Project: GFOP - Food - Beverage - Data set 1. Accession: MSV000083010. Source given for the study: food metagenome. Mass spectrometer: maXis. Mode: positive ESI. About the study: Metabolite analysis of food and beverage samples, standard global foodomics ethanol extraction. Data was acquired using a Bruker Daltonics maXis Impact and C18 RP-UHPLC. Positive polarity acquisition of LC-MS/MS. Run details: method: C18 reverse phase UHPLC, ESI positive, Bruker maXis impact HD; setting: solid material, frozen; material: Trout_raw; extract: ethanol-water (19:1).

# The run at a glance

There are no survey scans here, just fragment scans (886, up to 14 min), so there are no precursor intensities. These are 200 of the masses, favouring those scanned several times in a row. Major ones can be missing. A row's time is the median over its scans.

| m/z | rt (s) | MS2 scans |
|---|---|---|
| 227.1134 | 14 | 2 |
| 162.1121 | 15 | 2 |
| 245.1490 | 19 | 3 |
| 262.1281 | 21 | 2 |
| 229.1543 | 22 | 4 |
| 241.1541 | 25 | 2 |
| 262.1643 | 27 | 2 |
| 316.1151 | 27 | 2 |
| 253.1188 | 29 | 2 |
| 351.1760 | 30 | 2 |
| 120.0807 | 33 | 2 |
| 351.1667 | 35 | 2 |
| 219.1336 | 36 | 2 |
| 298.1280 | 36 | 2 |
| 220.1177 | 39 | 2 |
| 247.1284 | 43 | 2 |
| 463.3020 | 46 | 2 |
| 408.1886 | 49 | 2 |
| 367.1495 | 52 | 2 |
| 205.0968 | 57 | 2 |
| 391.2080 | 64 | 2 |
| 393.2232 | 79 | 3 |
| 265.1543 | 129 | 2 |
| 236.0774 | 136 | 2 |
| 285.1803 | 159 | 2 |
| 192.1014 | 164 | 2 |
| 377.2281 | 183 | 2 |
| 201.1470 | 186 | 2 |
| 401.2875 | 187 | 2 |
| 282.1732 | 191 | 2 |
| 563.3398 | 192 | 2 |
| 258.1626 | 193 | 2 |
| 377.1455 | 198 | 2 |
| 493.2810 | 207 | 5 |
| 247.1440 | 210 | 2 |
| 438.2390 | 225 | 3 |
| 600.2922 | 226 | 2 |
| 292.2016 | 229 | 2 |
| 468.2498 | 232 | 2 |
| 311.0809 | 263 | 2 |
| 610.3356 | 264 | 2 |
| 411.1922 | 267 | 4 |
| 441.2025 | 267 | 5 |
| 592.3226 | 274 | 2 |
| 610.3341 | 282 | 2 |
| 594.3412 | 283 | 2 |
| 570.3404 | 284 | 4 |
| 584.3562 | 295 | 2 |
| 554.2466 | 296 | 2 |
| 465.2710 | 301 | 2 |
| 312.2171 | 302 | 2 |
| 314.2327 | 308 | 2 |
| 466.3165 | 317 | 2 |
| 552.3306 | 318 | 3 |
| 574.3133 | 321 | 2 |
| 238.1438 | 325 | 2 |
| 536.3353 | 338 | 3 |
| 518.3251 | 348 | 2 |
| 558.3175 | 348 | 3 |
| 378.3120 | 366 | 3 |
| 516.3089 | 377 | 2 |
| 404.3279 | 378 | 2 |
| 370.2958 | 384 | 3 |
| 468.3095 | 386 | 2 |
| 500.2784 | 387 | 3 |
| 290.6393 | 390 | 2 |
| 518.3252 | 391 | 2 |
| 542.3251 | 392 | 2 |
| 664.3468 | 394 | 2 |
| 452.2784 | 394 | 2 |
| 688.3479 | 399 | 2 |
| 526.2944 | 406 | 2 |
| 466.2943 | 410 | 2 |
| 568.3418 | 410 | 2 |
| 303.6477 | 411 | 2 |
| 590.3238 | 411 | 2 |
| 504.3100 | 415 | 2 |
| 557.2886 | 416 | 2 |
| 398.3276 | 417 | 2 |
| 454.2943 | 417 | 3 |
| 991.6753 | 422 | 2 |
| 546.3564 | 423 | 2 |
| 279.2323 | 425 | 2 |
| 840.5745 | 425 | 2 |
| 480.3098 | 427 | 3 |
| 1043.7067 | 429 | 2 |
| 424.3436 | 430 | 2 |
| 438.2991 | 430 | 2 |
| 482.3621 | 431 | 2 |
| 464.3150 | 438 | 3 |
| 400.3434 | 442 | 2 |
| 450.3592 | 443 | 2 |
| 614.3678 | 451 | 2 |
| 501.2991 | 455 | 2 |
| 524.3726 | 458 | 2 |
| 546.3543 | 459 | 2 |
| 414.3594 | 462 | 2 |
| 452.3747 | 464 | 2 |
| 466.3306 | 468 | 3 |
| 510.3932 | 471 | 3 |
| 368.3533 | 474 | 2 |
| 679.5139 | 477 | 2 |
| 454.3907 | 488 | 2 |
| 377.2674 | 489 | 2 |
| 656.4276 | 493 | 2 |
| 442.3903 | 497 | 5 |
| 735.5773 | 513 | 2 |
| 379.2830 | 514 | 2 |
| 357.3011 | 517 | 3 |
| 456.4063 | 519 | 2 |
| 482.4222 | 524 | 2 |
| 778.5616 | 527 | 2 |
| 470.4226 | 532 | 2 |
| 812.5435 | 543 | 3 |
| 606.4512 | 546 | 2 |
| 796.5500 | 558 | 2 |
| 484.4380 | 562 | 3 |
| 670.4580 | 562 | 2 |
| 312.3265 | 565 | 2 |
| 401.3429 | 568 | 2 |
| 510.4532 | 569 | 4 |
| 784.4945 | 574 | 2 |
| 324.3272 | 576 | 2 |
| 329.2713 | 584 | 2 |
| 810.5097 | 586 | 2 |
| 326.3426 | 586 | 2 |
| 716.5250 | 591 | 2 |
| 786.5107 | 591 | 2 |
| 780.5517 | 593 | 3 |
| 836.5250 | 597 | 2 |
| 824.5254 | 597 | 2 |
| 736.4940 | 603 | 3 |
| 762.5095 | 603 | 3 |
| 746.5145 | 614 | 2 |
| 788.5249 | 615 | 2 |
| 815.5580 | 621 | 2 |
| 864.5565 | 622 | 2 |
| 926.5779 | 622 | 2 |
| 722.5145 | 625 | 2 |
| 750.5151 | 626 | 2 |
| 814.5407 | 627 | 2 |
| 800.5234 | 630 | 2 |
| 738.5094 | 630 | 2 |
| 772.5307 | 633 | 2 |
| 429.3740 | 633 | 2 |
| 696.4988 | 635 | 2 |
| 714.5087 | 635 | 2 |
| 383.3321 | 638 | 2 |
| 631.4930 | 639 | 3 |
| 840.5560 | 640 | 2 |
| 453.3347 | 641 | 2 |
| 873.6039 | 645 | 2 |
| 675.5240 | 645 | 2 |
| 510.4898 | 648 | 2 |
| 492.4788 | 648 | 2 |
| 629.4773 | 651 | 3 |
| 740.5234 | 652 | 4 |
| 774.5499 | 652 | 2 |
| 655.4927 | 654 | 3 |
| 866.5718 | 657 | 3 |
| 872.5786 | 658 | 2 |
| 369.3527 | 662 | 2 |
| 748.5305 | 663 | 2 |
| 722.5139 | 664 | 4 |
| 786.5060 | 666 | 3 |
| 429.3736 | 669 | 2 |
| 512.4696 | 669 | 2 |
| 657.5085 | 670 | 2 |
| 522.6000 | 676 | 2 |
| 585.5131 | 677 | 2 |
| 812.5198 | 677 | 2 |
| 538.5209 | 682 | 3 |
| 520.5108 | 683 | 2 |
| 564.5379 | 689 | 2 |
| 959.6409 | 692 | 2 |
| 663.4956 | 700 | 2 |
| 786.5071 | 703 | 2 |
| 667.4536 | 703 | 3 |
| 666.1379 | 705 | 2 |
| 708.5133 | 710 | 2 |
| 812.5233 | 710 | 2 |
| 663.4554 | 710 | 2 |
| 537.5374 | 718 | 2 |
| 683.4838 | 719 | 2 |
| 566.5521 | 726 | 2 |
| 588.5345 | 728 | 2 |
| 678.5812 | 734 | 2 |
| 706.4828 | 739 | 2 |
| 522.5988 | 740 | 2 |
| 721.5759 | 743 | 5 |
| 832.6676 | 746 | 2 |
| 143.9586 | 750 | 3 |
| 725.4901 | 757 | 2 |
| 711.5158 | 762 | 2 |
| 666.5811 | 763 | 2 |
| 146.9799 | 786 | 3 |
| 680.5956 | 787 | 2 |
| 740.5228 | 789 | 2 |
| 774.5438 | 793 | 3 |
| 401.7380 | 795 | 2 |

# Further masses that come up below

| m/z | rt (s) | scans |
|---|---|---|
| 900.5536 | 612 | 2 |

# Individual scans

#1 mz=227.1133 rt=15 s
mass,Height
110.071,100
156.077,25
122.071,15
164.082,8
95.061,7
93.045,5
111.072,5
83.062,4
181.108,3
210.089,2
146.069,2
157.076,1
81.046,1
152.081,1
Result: Fragment formulas: 156.077 C6H10N3O2+, 110.071 C5H8N3+. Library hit: Carnosine; C9H14N4O3; [M+H]+; C(Cc1cnc[nH]1)(N=C(O)CCN)C(=O)O.

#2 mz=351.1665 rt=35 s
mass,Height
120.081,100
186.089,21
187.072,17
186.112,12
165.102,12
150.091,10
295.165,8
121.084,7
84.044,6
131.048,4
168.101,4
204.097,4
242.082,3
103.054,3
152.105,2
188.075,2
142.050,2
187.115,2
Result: Likely Phe-Gln-Gly, NC(=O)CCC(NC(=O)C(N)Cc1ccccc1)C(=O)NCC(=O)O or a close isomer (C16H22N4O5, [M+H]+). Confidence 0.76.

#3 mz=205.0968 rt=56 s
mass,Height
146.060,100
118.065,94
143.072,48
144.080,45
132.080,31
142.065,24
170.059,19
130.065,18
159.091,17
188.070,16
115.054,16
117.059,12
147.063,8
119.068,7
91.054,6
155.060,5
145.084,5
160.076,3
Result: [M+H]+ of Tryptophan (C11H12N2O2); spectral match. NC(Cc1c[nH]c2ccccc12)C(=O)O

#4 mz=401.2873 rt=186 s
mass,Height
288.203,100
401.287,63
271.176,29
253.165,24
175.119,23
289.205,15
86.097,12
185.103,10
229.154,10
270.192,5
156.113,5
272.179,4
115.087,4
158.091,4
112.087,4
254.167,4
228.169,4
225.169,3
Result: Assigned product ions: 288.203 C12H26N5O3+, 271.176 C12H23N4O3+, 253.165 C12H21N4O2+, 185.103 C7H13N4O2+, 175.119 C6H15N4O2+, 86.097 C5H12N+. Likely leucylisoleucylarginine, CCC(C)C(NC(=O)C(N)CC(C)C)C(=O)NC(CCCN=C(N)N)C(=O)O or a close isomer (C18H36N6O4, [M+H]+). Confidence 0.75.

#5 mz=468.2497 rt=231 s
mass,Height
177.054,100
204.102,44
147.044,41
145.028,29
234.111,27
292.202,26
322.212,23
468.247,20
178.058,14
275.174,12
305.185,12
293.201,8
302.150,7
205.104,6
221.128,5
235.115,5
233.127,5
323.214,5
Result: Tentatively COc1cc(C=CC(=O)NCCCCN(CCCN)C(=O)C=Cc2ccc(O)cc2)ccc1O or a related isomer (C26H33N3O5, [M+H]+). Confidence 0.53.
Ranked candidates for C26H33N3O5 [M+H]+: COc1cc(C=CC(=O)NCCCCN(CCCN)C(=O)C=Cc2ccc(O)cc2)ccc1O: 0.12; COc1cc(C=CC(=O)NCCCCNCCCNC(=O)C=Cc2ccc(O)cc2)ccc1O: 0.11; COc1cc(C=CC(=O)N(CCCCN)CCCNC(=O)C=Cc2ccc(O)cc2)ccc1O: 0.10; COc1cc(C=CC(=O)NCCCNCCCCNC(=O)C=Cc2ccc(O)cc2)ccc1O: 0.05; not listed: 0.62

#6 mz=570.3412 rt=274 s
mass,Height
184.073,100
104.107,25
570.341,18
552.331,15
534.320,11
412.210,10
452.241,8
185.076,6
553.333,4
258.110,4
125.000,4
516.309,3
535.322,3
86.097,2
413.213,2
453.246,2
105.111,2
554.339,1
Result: Peaks explained: 552.331 C26H51NO9P+, 104.107 C5H14NO+. A weak lead: LPC 18:1;O3, C26H52NO10P, [M+H]+. Confidence 0.92.

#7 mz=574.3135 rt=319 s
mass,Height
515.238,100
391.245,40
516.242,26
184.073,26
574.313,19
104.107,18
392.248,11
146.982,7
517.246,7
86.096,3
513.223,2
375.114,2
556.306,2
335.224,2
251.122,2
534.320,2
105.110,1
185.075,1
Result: A weak lead: PC 18:1;O, C26H50NO9P, [M+Na]+. Confidence 0.86.

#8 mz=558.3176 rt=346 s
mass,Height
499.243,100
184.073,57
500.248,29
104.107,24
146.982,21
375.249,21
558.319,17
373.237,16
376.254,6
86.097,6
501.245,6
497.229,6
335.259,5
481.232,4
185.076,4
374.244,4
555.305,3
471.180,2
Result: Assigned ions: 499.243 C23H41NaO8P+, 375.249 C21H36NaO4+, 146.982 C2H5NaO4P+, 104.107 C5H14NO+. [M+Na]+ of PC 18:1, C26H50NO8P. Confidence 0.94.

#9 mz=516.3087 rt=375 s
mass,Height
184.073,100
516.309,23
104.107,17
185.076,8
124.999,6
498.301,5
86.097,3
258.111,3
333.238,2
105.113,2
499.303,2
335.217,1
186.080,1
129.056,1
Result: Assigned ions: 498.301 C26H45NO6P+, 104.107 C5H14NO+. Lipid: LPC 18:4 (C26H46NO7P, [M+H]+).

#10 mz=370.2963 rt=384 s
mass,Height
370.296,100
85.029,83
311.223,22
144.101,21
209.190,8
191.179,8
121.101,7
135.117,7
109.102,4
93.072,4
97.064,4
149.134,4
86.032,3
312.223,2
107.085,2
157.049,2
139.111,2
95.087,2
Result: Assigned product ions: 311.223 C18H31O4+, 209.190 C14H25O+, 144.101 C7H14NO2+, 85.029 C4H5O2+. CAR 14:1, C21H39NO4, [M+H]+; acylcarnitine by its class-specific fragments. Double-bond position and branching are not determined.

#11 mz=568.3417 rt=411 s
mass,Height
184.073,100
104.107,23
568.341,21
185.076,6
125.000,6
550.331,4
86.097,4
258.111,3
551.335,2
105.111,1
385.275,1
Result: Fragment formulas: 550.331 C30H49NO6P+, 125.000 C2H6O4P+, 104.107 C5H14NO+. Level 3: LPC 22:6 | C30H50NO7P | [M+H]+.

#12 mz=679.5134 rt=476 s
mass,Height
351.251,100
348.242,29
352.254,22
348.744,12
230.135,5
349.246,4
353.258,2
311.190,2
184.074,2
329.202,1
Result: [2M+Na]+ of MG 16:1, C19H36O4. This ion alone may not settle the call. Confidence 0.91.

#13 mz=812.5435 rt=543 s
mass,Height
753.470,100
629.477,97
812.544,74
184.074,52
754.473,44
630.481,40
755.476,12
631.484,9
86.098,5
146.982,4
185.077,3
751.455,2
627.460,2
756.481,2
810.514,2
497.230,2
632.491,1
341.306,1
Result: A weak lead: PC 34:2;O2, C42H80NO10P, [M+Na]+. Confidence 0.62.

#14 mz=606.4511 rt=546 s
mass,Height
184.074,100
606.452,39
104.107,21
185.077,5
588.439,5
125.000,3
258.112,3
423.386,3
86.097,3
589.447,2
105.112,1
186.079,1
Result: [M+H]+ of LPC 24:1, C32H64NO7P (rule-based lipid annotation).

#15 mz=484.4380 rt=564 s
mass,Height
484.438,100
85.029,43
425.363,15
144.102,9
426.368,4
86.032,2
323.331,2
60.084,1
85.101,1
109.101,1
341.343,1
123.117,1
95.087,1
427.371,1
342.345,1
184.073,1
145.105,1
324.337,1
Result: Level 3: CAR 22:0 | C29H57NO4 | [M+H]+.

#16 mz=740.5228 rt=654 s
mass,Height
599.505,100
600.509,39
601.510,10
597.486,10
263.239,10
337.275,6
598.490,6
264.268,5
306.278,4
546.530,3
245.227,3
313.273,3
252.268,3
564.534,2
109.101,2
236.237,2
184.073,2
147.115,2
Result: [M+H]+ of PE 36:4, C41H74NO8P (rule-based lipid annotation).

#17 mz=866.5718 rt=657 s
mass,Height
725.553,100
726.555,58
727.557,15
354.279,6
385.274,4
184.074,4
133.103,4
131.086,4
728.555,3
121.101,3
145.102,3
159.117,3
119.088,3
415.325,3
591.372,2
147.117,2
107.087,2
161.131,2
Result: PE 46:11, C51H80NO8P, [M+H]+; phosphatidylethanolamine by its class-specific fragments.

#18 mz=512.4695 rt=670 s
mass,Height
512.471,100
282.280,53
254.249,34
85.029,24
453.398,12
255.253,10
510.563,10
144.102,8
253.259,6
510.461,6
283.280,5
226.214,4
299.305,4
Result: Assigned ions: 453.398 C28H53O4+, 282.280 C18H36NO+, 254.249 C16H32NO+, 85.029 C4H5O2+. Fragments are those of a acylcarnitine. Mass fits CAR 24:0, C31H61NO4, as [M+H]+.

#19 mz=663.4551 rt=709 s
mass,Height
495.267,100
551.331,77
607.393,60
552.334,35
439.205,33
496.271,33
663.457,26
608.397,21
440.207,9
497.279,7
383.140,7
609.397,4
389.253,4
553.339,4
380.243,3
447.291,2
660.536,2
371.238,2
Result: Neutral formula C42H63O4P ([M+H]+); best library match Tris(2,4-di-tert-butylphenyl)phosphate, SMILES CC(C)(C)c1ccc(OP(=O)(Oc2ccc(C(C)(C)C)cc2C(C)(C)C)Oc2ccc(C(C)(C)C)cc2C(C)(C)C)c(C(C)(C)C)c1.

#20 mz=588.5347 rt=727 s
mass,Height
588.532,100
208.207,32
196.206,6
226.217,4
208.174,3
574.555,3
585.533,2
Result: A weak lead: Cer 36:1;O2, C36H71NO3, [M+Na]+. This ion alone may not settle the call. Confidence 0.62.

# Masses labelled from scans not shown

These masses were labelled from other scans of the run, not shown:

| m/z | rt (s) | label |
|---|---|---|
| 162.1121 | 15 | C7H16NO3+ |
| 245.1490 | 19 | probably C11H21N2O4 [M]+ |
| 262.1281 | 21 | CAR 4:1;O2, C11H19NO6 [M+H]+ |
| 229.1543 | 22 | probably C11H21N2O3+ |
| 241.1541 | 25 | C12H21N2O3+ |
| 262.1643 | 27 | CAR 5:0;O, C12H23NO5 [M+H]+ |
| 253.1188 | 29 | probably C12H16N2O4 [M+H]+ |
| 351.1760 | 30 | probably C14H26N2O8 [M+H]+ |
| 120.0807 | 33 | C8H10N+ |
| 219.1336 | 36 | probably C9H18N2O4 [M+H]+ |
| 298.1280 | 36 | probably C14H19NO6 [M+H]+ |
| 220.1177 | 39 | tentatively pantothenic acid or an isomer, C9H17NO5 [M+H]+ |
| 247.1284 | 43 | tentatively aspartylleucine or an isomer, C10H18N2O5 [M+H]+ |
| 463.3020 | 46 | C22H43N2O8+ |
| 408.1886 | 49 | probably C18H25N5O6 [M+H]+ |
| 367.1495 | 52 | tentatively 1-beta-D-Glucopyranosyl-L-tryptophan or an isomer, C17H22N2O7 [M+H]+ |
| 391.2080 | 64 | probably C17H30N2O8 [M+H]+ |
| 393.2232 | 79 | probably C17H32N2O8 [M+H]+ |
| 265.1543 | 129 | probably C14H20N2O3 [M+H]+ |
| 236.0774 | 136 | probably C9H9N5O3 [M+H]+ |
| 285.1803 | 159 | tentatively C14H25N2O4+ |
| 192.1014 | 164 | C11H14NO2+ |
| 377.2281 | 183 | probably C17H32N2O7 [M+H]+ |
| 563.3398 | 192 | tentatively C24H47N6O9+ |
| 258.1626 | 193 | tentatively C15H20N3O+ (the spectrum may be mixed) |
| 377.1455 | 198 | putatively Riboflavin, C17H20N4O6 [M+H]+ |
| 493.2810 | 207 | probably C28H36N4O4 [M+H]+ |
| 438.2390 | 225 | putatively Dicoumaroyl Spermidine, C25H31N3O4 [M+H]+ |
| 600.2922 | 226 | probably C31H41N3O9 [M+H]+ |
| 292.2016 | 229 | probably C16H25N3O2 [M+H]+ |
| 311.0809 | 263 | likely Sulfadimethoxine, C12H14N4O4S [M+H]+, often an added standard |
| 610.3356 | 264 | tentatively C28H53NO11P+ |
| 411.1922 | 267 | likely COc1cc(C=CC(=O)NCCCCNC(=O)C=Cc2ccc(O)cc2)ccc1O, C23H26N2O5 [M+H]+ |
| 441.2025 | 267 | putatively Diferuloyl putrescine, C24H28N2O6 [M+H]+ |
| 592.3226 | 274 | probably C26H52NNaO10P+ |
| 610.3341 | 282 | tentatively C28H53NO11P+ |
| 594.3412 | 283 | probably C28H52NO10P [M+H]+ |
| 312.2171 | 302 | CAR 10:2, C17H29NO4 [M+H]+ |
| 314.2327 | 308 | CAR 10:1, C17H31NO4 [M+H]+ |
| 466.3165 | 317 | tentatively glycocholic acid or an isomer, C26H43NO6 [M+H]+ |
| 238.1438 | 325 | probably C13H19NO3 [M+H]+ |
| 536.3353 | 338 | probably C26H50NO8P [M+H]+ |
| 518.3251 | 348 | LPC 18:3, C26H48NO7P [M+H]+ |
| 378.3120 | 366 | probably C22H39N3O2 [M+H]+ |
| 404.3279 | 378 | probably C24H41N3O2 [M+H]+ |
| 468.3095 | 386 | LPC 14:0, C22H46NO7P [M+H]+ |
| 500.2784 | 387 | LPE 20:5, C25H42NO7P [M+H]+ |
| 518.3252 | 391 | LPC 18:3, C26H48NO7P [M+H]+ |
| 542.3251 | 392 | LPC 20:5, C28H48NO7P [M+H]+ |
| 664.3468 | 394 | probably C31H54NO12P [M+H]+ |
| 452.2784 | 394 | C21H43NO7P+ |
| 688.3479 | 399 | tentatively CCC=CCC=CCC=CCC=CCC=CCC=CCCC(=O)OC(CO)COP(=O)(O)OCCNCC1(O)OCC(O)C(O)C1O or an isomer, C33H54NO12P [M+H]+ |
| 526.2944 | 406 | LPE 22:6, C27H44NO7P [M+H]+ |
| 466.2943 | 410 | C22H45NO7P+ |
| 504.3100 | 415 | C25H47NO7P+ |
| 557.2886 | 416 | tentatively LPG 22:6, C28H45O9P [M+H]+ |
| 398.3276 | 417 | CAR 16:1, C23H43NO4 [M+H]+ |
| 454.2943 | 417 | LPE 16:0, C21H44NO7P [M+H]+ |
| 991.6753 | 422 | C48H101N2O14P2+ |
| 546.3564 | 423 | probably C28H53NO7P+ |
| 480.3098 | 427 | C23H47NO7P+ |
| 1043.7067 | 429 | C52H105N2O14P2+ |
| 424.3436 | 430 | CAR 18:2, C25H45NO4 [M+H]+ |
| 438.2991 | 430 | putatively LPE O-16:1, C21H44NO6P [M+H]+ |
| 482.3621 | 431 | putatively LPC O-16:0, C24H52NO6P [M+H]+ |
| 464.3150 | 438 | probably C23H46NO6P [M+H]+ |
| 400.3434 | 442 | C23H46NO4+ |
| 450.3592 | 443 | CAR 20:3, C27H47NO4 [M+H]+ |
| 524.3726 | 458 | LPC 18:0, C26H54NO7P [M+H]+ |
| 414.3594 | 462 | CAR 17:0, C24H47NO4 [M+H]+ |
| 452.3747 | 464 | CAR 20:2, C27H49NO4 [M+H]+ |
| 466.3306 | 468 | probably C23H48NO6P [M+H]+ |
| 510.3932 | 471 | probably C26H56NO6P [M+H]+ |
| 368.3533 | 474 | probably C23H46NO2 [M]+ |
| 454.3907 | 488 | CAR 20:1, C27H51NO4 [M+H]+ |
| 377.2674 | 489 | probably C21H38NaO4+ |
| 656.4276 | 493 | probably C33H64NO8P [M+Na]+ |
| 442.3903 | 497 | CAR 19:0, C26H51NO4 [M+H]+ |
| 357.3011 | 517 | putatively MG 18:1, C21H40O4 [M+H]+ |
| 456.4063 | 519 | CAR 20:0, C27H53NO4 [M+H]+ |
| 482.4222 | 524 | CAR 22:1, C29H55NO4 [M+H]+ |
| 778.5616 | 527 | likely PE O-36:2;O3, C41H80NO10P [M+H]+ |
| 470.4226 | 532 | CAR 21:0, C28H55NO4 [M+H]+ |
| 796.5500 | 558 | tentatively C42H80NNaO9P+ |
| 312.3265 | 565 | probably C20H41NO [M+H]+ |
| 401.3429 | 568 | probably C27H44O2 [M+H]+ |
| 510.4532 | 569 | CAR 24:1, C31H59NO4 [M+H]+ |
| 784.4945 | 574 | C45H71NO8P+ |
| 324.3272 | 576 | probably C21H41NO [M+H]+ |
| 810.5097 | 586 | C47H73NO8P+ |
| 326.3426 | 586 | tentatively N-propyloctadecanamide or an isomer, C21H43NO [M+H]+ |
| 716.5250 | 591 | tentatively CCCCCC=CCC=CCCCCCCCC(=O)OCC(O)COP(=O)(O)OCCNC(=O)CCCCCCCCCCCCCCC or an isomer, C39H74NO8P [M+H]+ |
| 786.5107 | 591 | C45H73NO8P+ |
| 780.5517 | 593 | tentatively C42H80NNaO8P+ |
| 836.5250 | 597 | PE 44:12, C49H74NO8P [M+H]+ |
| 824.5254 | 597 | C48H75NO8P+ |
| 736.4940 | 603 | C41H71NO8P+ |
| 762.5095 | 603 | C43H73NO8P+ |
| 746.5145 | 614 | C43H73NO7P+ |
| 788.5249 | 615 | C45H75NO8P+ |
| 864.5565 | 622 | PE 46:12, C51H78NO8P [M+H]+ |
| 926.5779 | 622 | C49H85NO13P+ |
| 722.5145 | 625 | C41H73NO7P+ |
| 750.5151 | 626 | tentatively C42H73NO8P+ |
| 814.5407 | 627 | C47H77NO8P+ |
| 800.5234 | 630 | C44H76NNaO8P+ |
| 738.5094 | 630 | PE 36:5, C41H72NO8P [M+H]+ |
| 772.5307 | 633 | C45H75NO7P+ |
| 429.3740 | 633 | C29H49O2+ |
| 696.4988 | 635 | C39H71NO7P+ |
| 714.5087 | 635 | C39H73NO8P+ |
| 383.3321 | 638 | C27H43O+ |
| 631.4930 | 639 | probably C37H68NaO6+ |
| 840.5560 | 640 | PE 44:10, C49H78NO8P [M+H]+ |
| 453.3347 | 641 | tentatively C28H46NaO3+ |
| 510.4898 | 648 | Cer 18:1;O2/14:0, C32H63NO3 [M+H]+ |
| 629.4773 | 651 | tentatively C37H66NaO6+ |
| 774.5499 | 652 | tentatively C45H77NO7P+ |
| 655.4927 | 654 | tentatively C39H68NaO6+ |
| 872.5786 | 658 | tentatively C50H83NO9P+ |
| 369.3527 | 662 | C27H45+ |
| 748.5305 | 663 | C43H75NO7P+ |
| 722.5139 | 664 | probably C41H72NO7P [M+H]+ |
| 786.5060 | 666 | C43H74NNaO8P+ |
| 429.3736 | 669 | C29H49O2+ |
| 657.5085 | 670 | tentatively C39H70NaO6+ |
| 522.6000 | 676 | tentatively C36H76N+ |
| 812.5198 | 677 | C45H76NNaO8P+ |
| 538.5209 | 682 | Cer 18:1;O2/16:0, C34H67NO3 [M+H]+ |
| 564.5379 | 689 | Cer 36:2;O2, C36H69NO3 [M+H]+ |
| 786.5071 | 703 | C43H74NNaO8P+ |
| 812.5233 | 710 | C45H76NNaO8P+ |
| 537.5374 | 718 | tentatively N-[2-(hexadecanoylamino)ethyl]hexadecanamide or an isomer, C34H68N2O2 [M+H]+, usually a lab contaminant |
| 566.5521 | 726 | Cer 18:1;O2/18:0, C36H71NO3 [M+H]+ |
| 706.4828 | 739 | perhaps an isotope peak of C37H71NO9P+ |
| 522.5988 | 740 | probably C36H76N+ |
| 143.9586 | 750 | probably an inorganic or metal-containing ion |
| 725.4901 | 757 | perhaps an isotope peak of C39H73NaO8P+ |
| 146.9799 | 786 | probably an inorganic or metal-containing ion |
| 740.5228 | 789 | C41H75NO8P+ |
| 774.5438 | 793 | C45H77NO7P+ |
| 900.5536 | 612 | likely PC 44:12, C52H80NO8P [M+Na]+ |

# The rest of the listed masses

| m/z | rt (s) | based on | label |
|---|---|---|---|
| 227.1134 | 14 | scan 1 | putatively Carnosine, C9H14N4O3 [M+H]+ |
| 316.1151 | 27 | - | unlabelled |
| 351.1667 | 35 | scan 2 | likely Phe-Gln-Gly or an isomer, C16H22N4O5 [M+H]+ |
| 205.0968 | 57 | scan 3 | putatively Tryptophan, C11H12N2O2 [M+H]+ |
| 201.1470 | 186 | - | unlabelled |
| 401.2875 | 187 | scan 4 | likely leucylisoleucylarginine or an isomer, C18H36N6O4 [M+H]+ |
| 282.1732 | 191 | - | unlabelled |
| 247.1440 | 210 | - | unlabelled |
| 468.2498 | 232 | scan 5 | tentatively COc1cc(C=CC(=O)NCCCCN(CCCN)C(=O)C=Cc2ccc(O)cc2)ccc1O or an isomer, C26H33N3O5 [M+H]+ |
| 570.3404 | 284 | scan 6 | tentatively LPC 18:1;O3, C26H52NO10P [M+H]+ |
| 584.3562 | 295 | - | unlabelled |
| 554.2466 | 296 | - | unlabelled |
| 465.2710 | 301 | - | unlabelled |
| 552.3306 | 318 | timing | probably [M+H]+ of the molecule that gives 574.3133 (tentatively PC 18:1;O) |
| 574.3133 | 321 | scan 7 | tentatively PC 18:1;O, C26H50NO9P [M+Na]+ |
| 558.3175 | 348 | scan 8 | PC 18:1, C26H50NO8P [M+Na]+ |
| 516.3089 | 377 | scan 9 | LPC 18:4, C26H46NO7P [M+H]+ |
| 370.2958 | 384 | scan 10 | CAR 14:1, C21H39NO4 [M+H]+ |
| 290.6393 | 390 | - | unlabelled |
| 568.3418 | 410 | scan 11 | LPC 22:6, C30H50NO7P [M+H]+ |
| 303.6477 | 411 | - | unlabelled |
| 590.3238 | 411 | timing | probably [M+Na]+ of the molecule that gives 568.3418 (LPC 22:6) |
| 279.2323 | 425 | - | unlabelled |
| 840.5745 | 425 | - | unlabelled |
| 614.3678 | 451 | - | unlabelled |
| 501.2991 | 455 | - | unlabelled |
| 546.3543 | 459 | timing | probably [M+Na]+ of the molecule that gives 524.3726 (LPC 18:0) |
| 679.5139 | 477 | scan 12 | likely MG 16:1, C19H36O4 [2M+Na]+ |
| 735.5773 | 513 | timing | probably [2M+Na]+ of the molecule that gives 357.3011 (putatively MG 18:1) |
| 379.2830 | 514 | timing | probably [M+Na]+ of the molecule that gives 357.3011 (putatively MG 18:1) |
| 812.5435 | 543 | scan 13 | tentatively PC 34:2;O2, C42H80NO10P [M+Na]+ |
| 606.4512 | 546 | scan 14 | LPC 24:1, C32H64NO7P [M+H]+ |
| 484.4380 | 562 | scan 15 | CAR 22:0, C29H57NO4 [M+H]+ |
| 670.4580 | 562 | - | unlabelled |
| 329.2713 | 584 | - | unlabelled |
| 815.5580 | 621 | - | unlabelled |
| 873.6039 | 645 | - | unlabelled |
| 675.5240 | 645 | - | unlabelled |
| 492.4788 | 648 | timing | probably [M+H-H2O]+ of the molecule that gives 510.4898 (Cer 18:1;O2/14:0) |
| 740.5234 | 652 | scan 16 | PE 36:4, C41H74NO8P [M+H]+ |
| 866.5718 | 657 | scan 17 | PE 46:11, C51H80NO8P [M+H]+ |
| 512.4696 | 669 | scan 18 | CAR 24:0, C31H61NO4 [M+H]+ |
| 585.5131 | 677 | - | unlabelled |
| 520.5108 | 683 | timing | probably [M+H-H2O]+ of the molecule that gives 538.5209 (Cer 18:1;O2/16:0) |
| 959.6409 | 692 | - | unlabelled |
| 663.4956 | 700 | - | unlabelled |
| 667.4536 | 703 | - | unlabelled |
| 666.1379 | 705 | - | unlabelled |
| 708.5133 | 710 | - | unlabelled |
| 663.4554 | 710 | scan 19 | putatively Tris(2,4-di-tert-butylphenyl)phosphate, C42H63O4P [M+H]+, usually a lab contaminant |
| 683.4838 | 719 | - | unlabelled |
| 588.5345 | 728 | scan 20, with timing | probably [M+Na]+ of the molecule that gives 566.5521 (Cer 18:1;O2/18:0) |
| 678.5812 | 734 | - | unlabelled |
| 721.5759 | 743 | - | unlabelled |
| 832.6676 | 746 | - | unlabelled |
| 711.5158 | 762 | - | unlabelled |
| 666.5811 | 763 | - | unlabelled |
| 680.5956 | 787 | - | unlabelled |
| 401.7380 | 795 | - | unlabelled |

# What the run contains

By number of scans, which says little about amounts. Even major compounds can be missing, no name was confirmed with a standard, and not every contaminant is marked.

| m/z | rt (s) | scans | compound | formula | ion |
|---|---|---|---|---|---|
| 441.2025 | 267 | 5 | putatively Diferuloyl putrescine | C24H28N2O6 | [M+H]+ |
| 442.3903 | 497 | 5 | CAR 19:0 | C26H51NO4 | [M+H]+ |
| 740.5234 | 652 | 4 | PE 36:4 | C41H74NO8P | [M+H]+ |
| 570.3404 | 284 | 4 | tentatively LPC 18:1;O3 | C26H52NO10P | [M+H]+ |
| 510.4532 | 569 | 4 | CAR 24:1 | C31H59NO4 | [M+H]+ |
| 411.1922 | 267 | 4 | likely COc1cc(C=CC(=O)NCCCCNC(=O)C=Cc2ccc(O)cc2)ccc1O | C23H26N2O5 | [M+H]+ |
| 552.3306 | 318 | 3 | tentatively PC 18:1;O | C26H50NO9P | probably [M+H]+ |
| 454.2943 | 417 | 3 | LPE 16:0 | C21H44NO7P | [M+H]+ |
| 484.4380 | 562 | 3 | CAR 22:0 | C29H57NO4 | [M+H]+ |
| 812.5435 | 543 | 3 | tentatively PC 34:2;O2 | C42H80NO10P | [M+Na]+ |
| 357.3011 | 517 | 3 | putatively MG 18:1 | C21H40O4 | [M+H]+ |
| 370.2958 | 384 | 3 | CAR 14:1 | C21H39NO4 | [M+H]+ |
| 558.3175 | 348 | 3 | PC 18:1 | C26H50NO8P | [M+Na]+ |
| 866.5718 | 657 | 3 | PE 46:11 | C51H80NO8P | [M+H]+ |
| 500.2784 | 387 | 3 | LPE 20:5 | C25H42NO7P | [M+H]+ |
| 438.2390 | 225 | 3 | putatively Dicoumaroyl Spermidine | C25H31N3O4 | [M+H]+ |
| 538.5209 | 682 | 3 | Cer 18:1;O2/16:0 | C34H67NO3 | [M+H]+ |
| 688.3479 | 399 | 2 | tentatively CCC=CCC=CCC=CCC=CCC=CCC=CCCC(=O)OC(CO)COP(=O)(O)OCCNCC1(O)OCC(O)C(O)C1O or an isomer | C33H54NO12P | [M+H]+ |
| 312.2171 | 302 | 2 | CAR 10:2 | C17H29NO4 | [M+H]+ |
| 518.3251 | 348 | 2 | LPC 18:3 | C26H48NO7P | [M+H]+ |
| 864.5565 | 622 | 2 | PE 46:12 | C51H78NO8P | [M+H]+ |
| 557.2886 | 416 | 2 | tentatively LPG 22:6 | C28H45O9P | [M+H]+ |
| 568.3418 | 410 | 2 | LPC 22:6 | C30H50NO7P | [M+H]+ |
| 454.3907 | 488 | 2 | CAR 20:1 | C27H51NO4 | [M+H]+ |
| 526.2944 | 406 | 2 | LPE 22:6 | C27H44NO7P | [M+H]+ |
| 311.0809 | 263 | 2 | likely Sulfadimethoxine, often an added standard | C12H14N4O4S | [M+H]+ |
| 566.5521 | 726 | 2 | Cer 18:1;O2/18:0 | C36H71NO3 | [M+H]+ |
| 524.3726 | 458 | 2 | LPC 18:0 | C26H54NO7P | [M+H]+ |
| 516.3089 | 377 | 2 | LPC 18:4 | C26H46NO7P | [M+H]+ |
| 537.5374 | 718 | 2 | tentatively N-[2-(hexadecanoylamino)ethyl]hexadecanamide or an isomer, usually a lab contaminant | C34H68N2O2 | [M+H]+ |
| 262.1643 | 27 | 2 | CAR 5:0;O | C12H23NO5 | [M+H]+ |
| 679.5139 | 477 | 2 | likely MG 16:1 | C19H36O4 | [2M+Na]+ |
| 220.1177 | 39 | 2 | tentatively pantothenic acid or an isomer | C9H17NO5 | [M+H]+ |
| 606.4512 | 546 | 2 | LPC 24:1 | C32H64NO7P | [M+H]+ |
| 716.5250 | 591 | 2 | tentatively CCCCCC=CCC=CCCCCCCCC(=O)OCC(O)COP(=O)(O)OCCNC(=O)CCCCCCCCCCCCCCC or an isomer | C39H74NO8P | [M+H]+ |
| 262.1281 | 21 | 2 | CAR 4:1;O2 | C11H19NO6 | [M+H]+ |
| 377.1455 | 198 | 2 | putatively Riboflavin | C17H20N4O6 | [M+H]+ |
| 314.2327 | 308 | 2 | CAR 10:1 | C17H31NO4 | [M+H]+ |
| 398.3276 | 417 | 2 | CAR 16:1 | C23H43NO4 | [M+H]+ |
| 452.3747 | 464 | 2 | CAR 20:2 | C27H49NO4 | [M+H]+ |
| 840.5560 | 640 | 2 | PE 44:10 | C49H78NO8P | [M+H]+ |
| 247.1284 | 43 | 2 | tentatively aspartylleucine or an isomer | C10H18N2O5 | [M+H]+ |
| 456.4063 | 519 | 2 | CAR 20:0 | C27H53NO4 | [M+H]+ |
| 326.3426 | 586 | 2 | tentatively N-propyloctadecanamide or an isomer | C21H43NO | [M+H]+ |
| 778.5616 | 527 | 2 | likely PE O-36:2;O3 | C41H80NO10P | [M+H]+ |
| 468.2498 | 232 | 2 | tentatively COc1cc(C=CC(=O)NCCCCN(CCCN)C(=O)C=Cc2ccc(O)cc2)ccc1O or an isomer | C26H33N3O5 | [M+H]+ |
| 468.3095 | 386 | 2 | LPC 14:0 | C22H46NO7P | [M+H]+ |
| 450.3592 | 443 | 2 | CAR 20:3 | C27H47NO4 | [M+H]+ |
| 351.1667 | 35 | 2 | likely Phe-Gln-Gly or an isomer | C16H22N4O5 | [M+H]+ |
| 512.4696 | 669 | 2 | CAR 24:0 | C31H61NO4 | [M+H]+ |
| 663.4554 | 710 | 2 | putatively Tris(2,4-di-tert-butylphenyl)phosphate, usually a lab contaminant | C42H63O4P | [M+H]+ |
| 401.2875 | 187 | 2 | likely leucylisoleucylarginine or an isomer | C18H36N6O4 | [M+H]+ |
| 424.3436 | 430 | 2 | CAR 18:2 | C25H45NO4 | [M+H]+ |
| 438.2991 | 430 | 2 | putatively LPE O-16:1 | C21H44NO6P | [M+H]+ |
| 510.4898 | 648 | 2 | Cer 18:1;O2/14:0 | C32H63NO3 | [M+H]+ |
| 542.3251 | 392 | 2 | LPC 20:5 | C28H48NO7P | [M+H]+ |
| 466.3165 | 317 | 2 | tentatively glycocholic acid or an isomer | C26H43NO6 | [M+H]+ |
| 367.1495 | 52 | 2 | tentatively 1-beta-D-Glucopyranosyl-L-tryptophan or an isomer | C17H22N2O7 | [M+H]+ |
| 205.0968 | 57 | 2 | putatively Tryptophan | C11H12N2O2 | [M+H]+ |
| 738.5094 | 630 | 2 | PE 36:5 | C41H72NO8P | [M+H]+ |
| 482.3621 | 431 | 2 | putatively LPC O-16:0 | C24H52NO6P | [M+H]+ |
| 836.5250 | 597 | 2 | PE 44:12 | C49H74NO8P | [M+H]+ |
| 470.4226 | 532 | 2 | CAR 21:0 | C28H55NO4 | [M+H]+ |
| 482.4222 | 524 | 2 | CAR 22:1 | C29H55NO4 | [M+H]+ |
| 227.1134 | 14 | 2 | putatively Carnosine | C9H14N4O3 | [M+H]+ |
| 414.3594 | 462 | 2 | CAR 17:0 | C24H47NO4 | [M+H]+ |
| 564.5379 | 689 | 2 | Cer 36:2;O2 | C36H69NO3 | [M+H]+ |
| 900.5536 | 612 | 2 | likely PC 44:12 | C52H80NO8P | [M+Na]+ |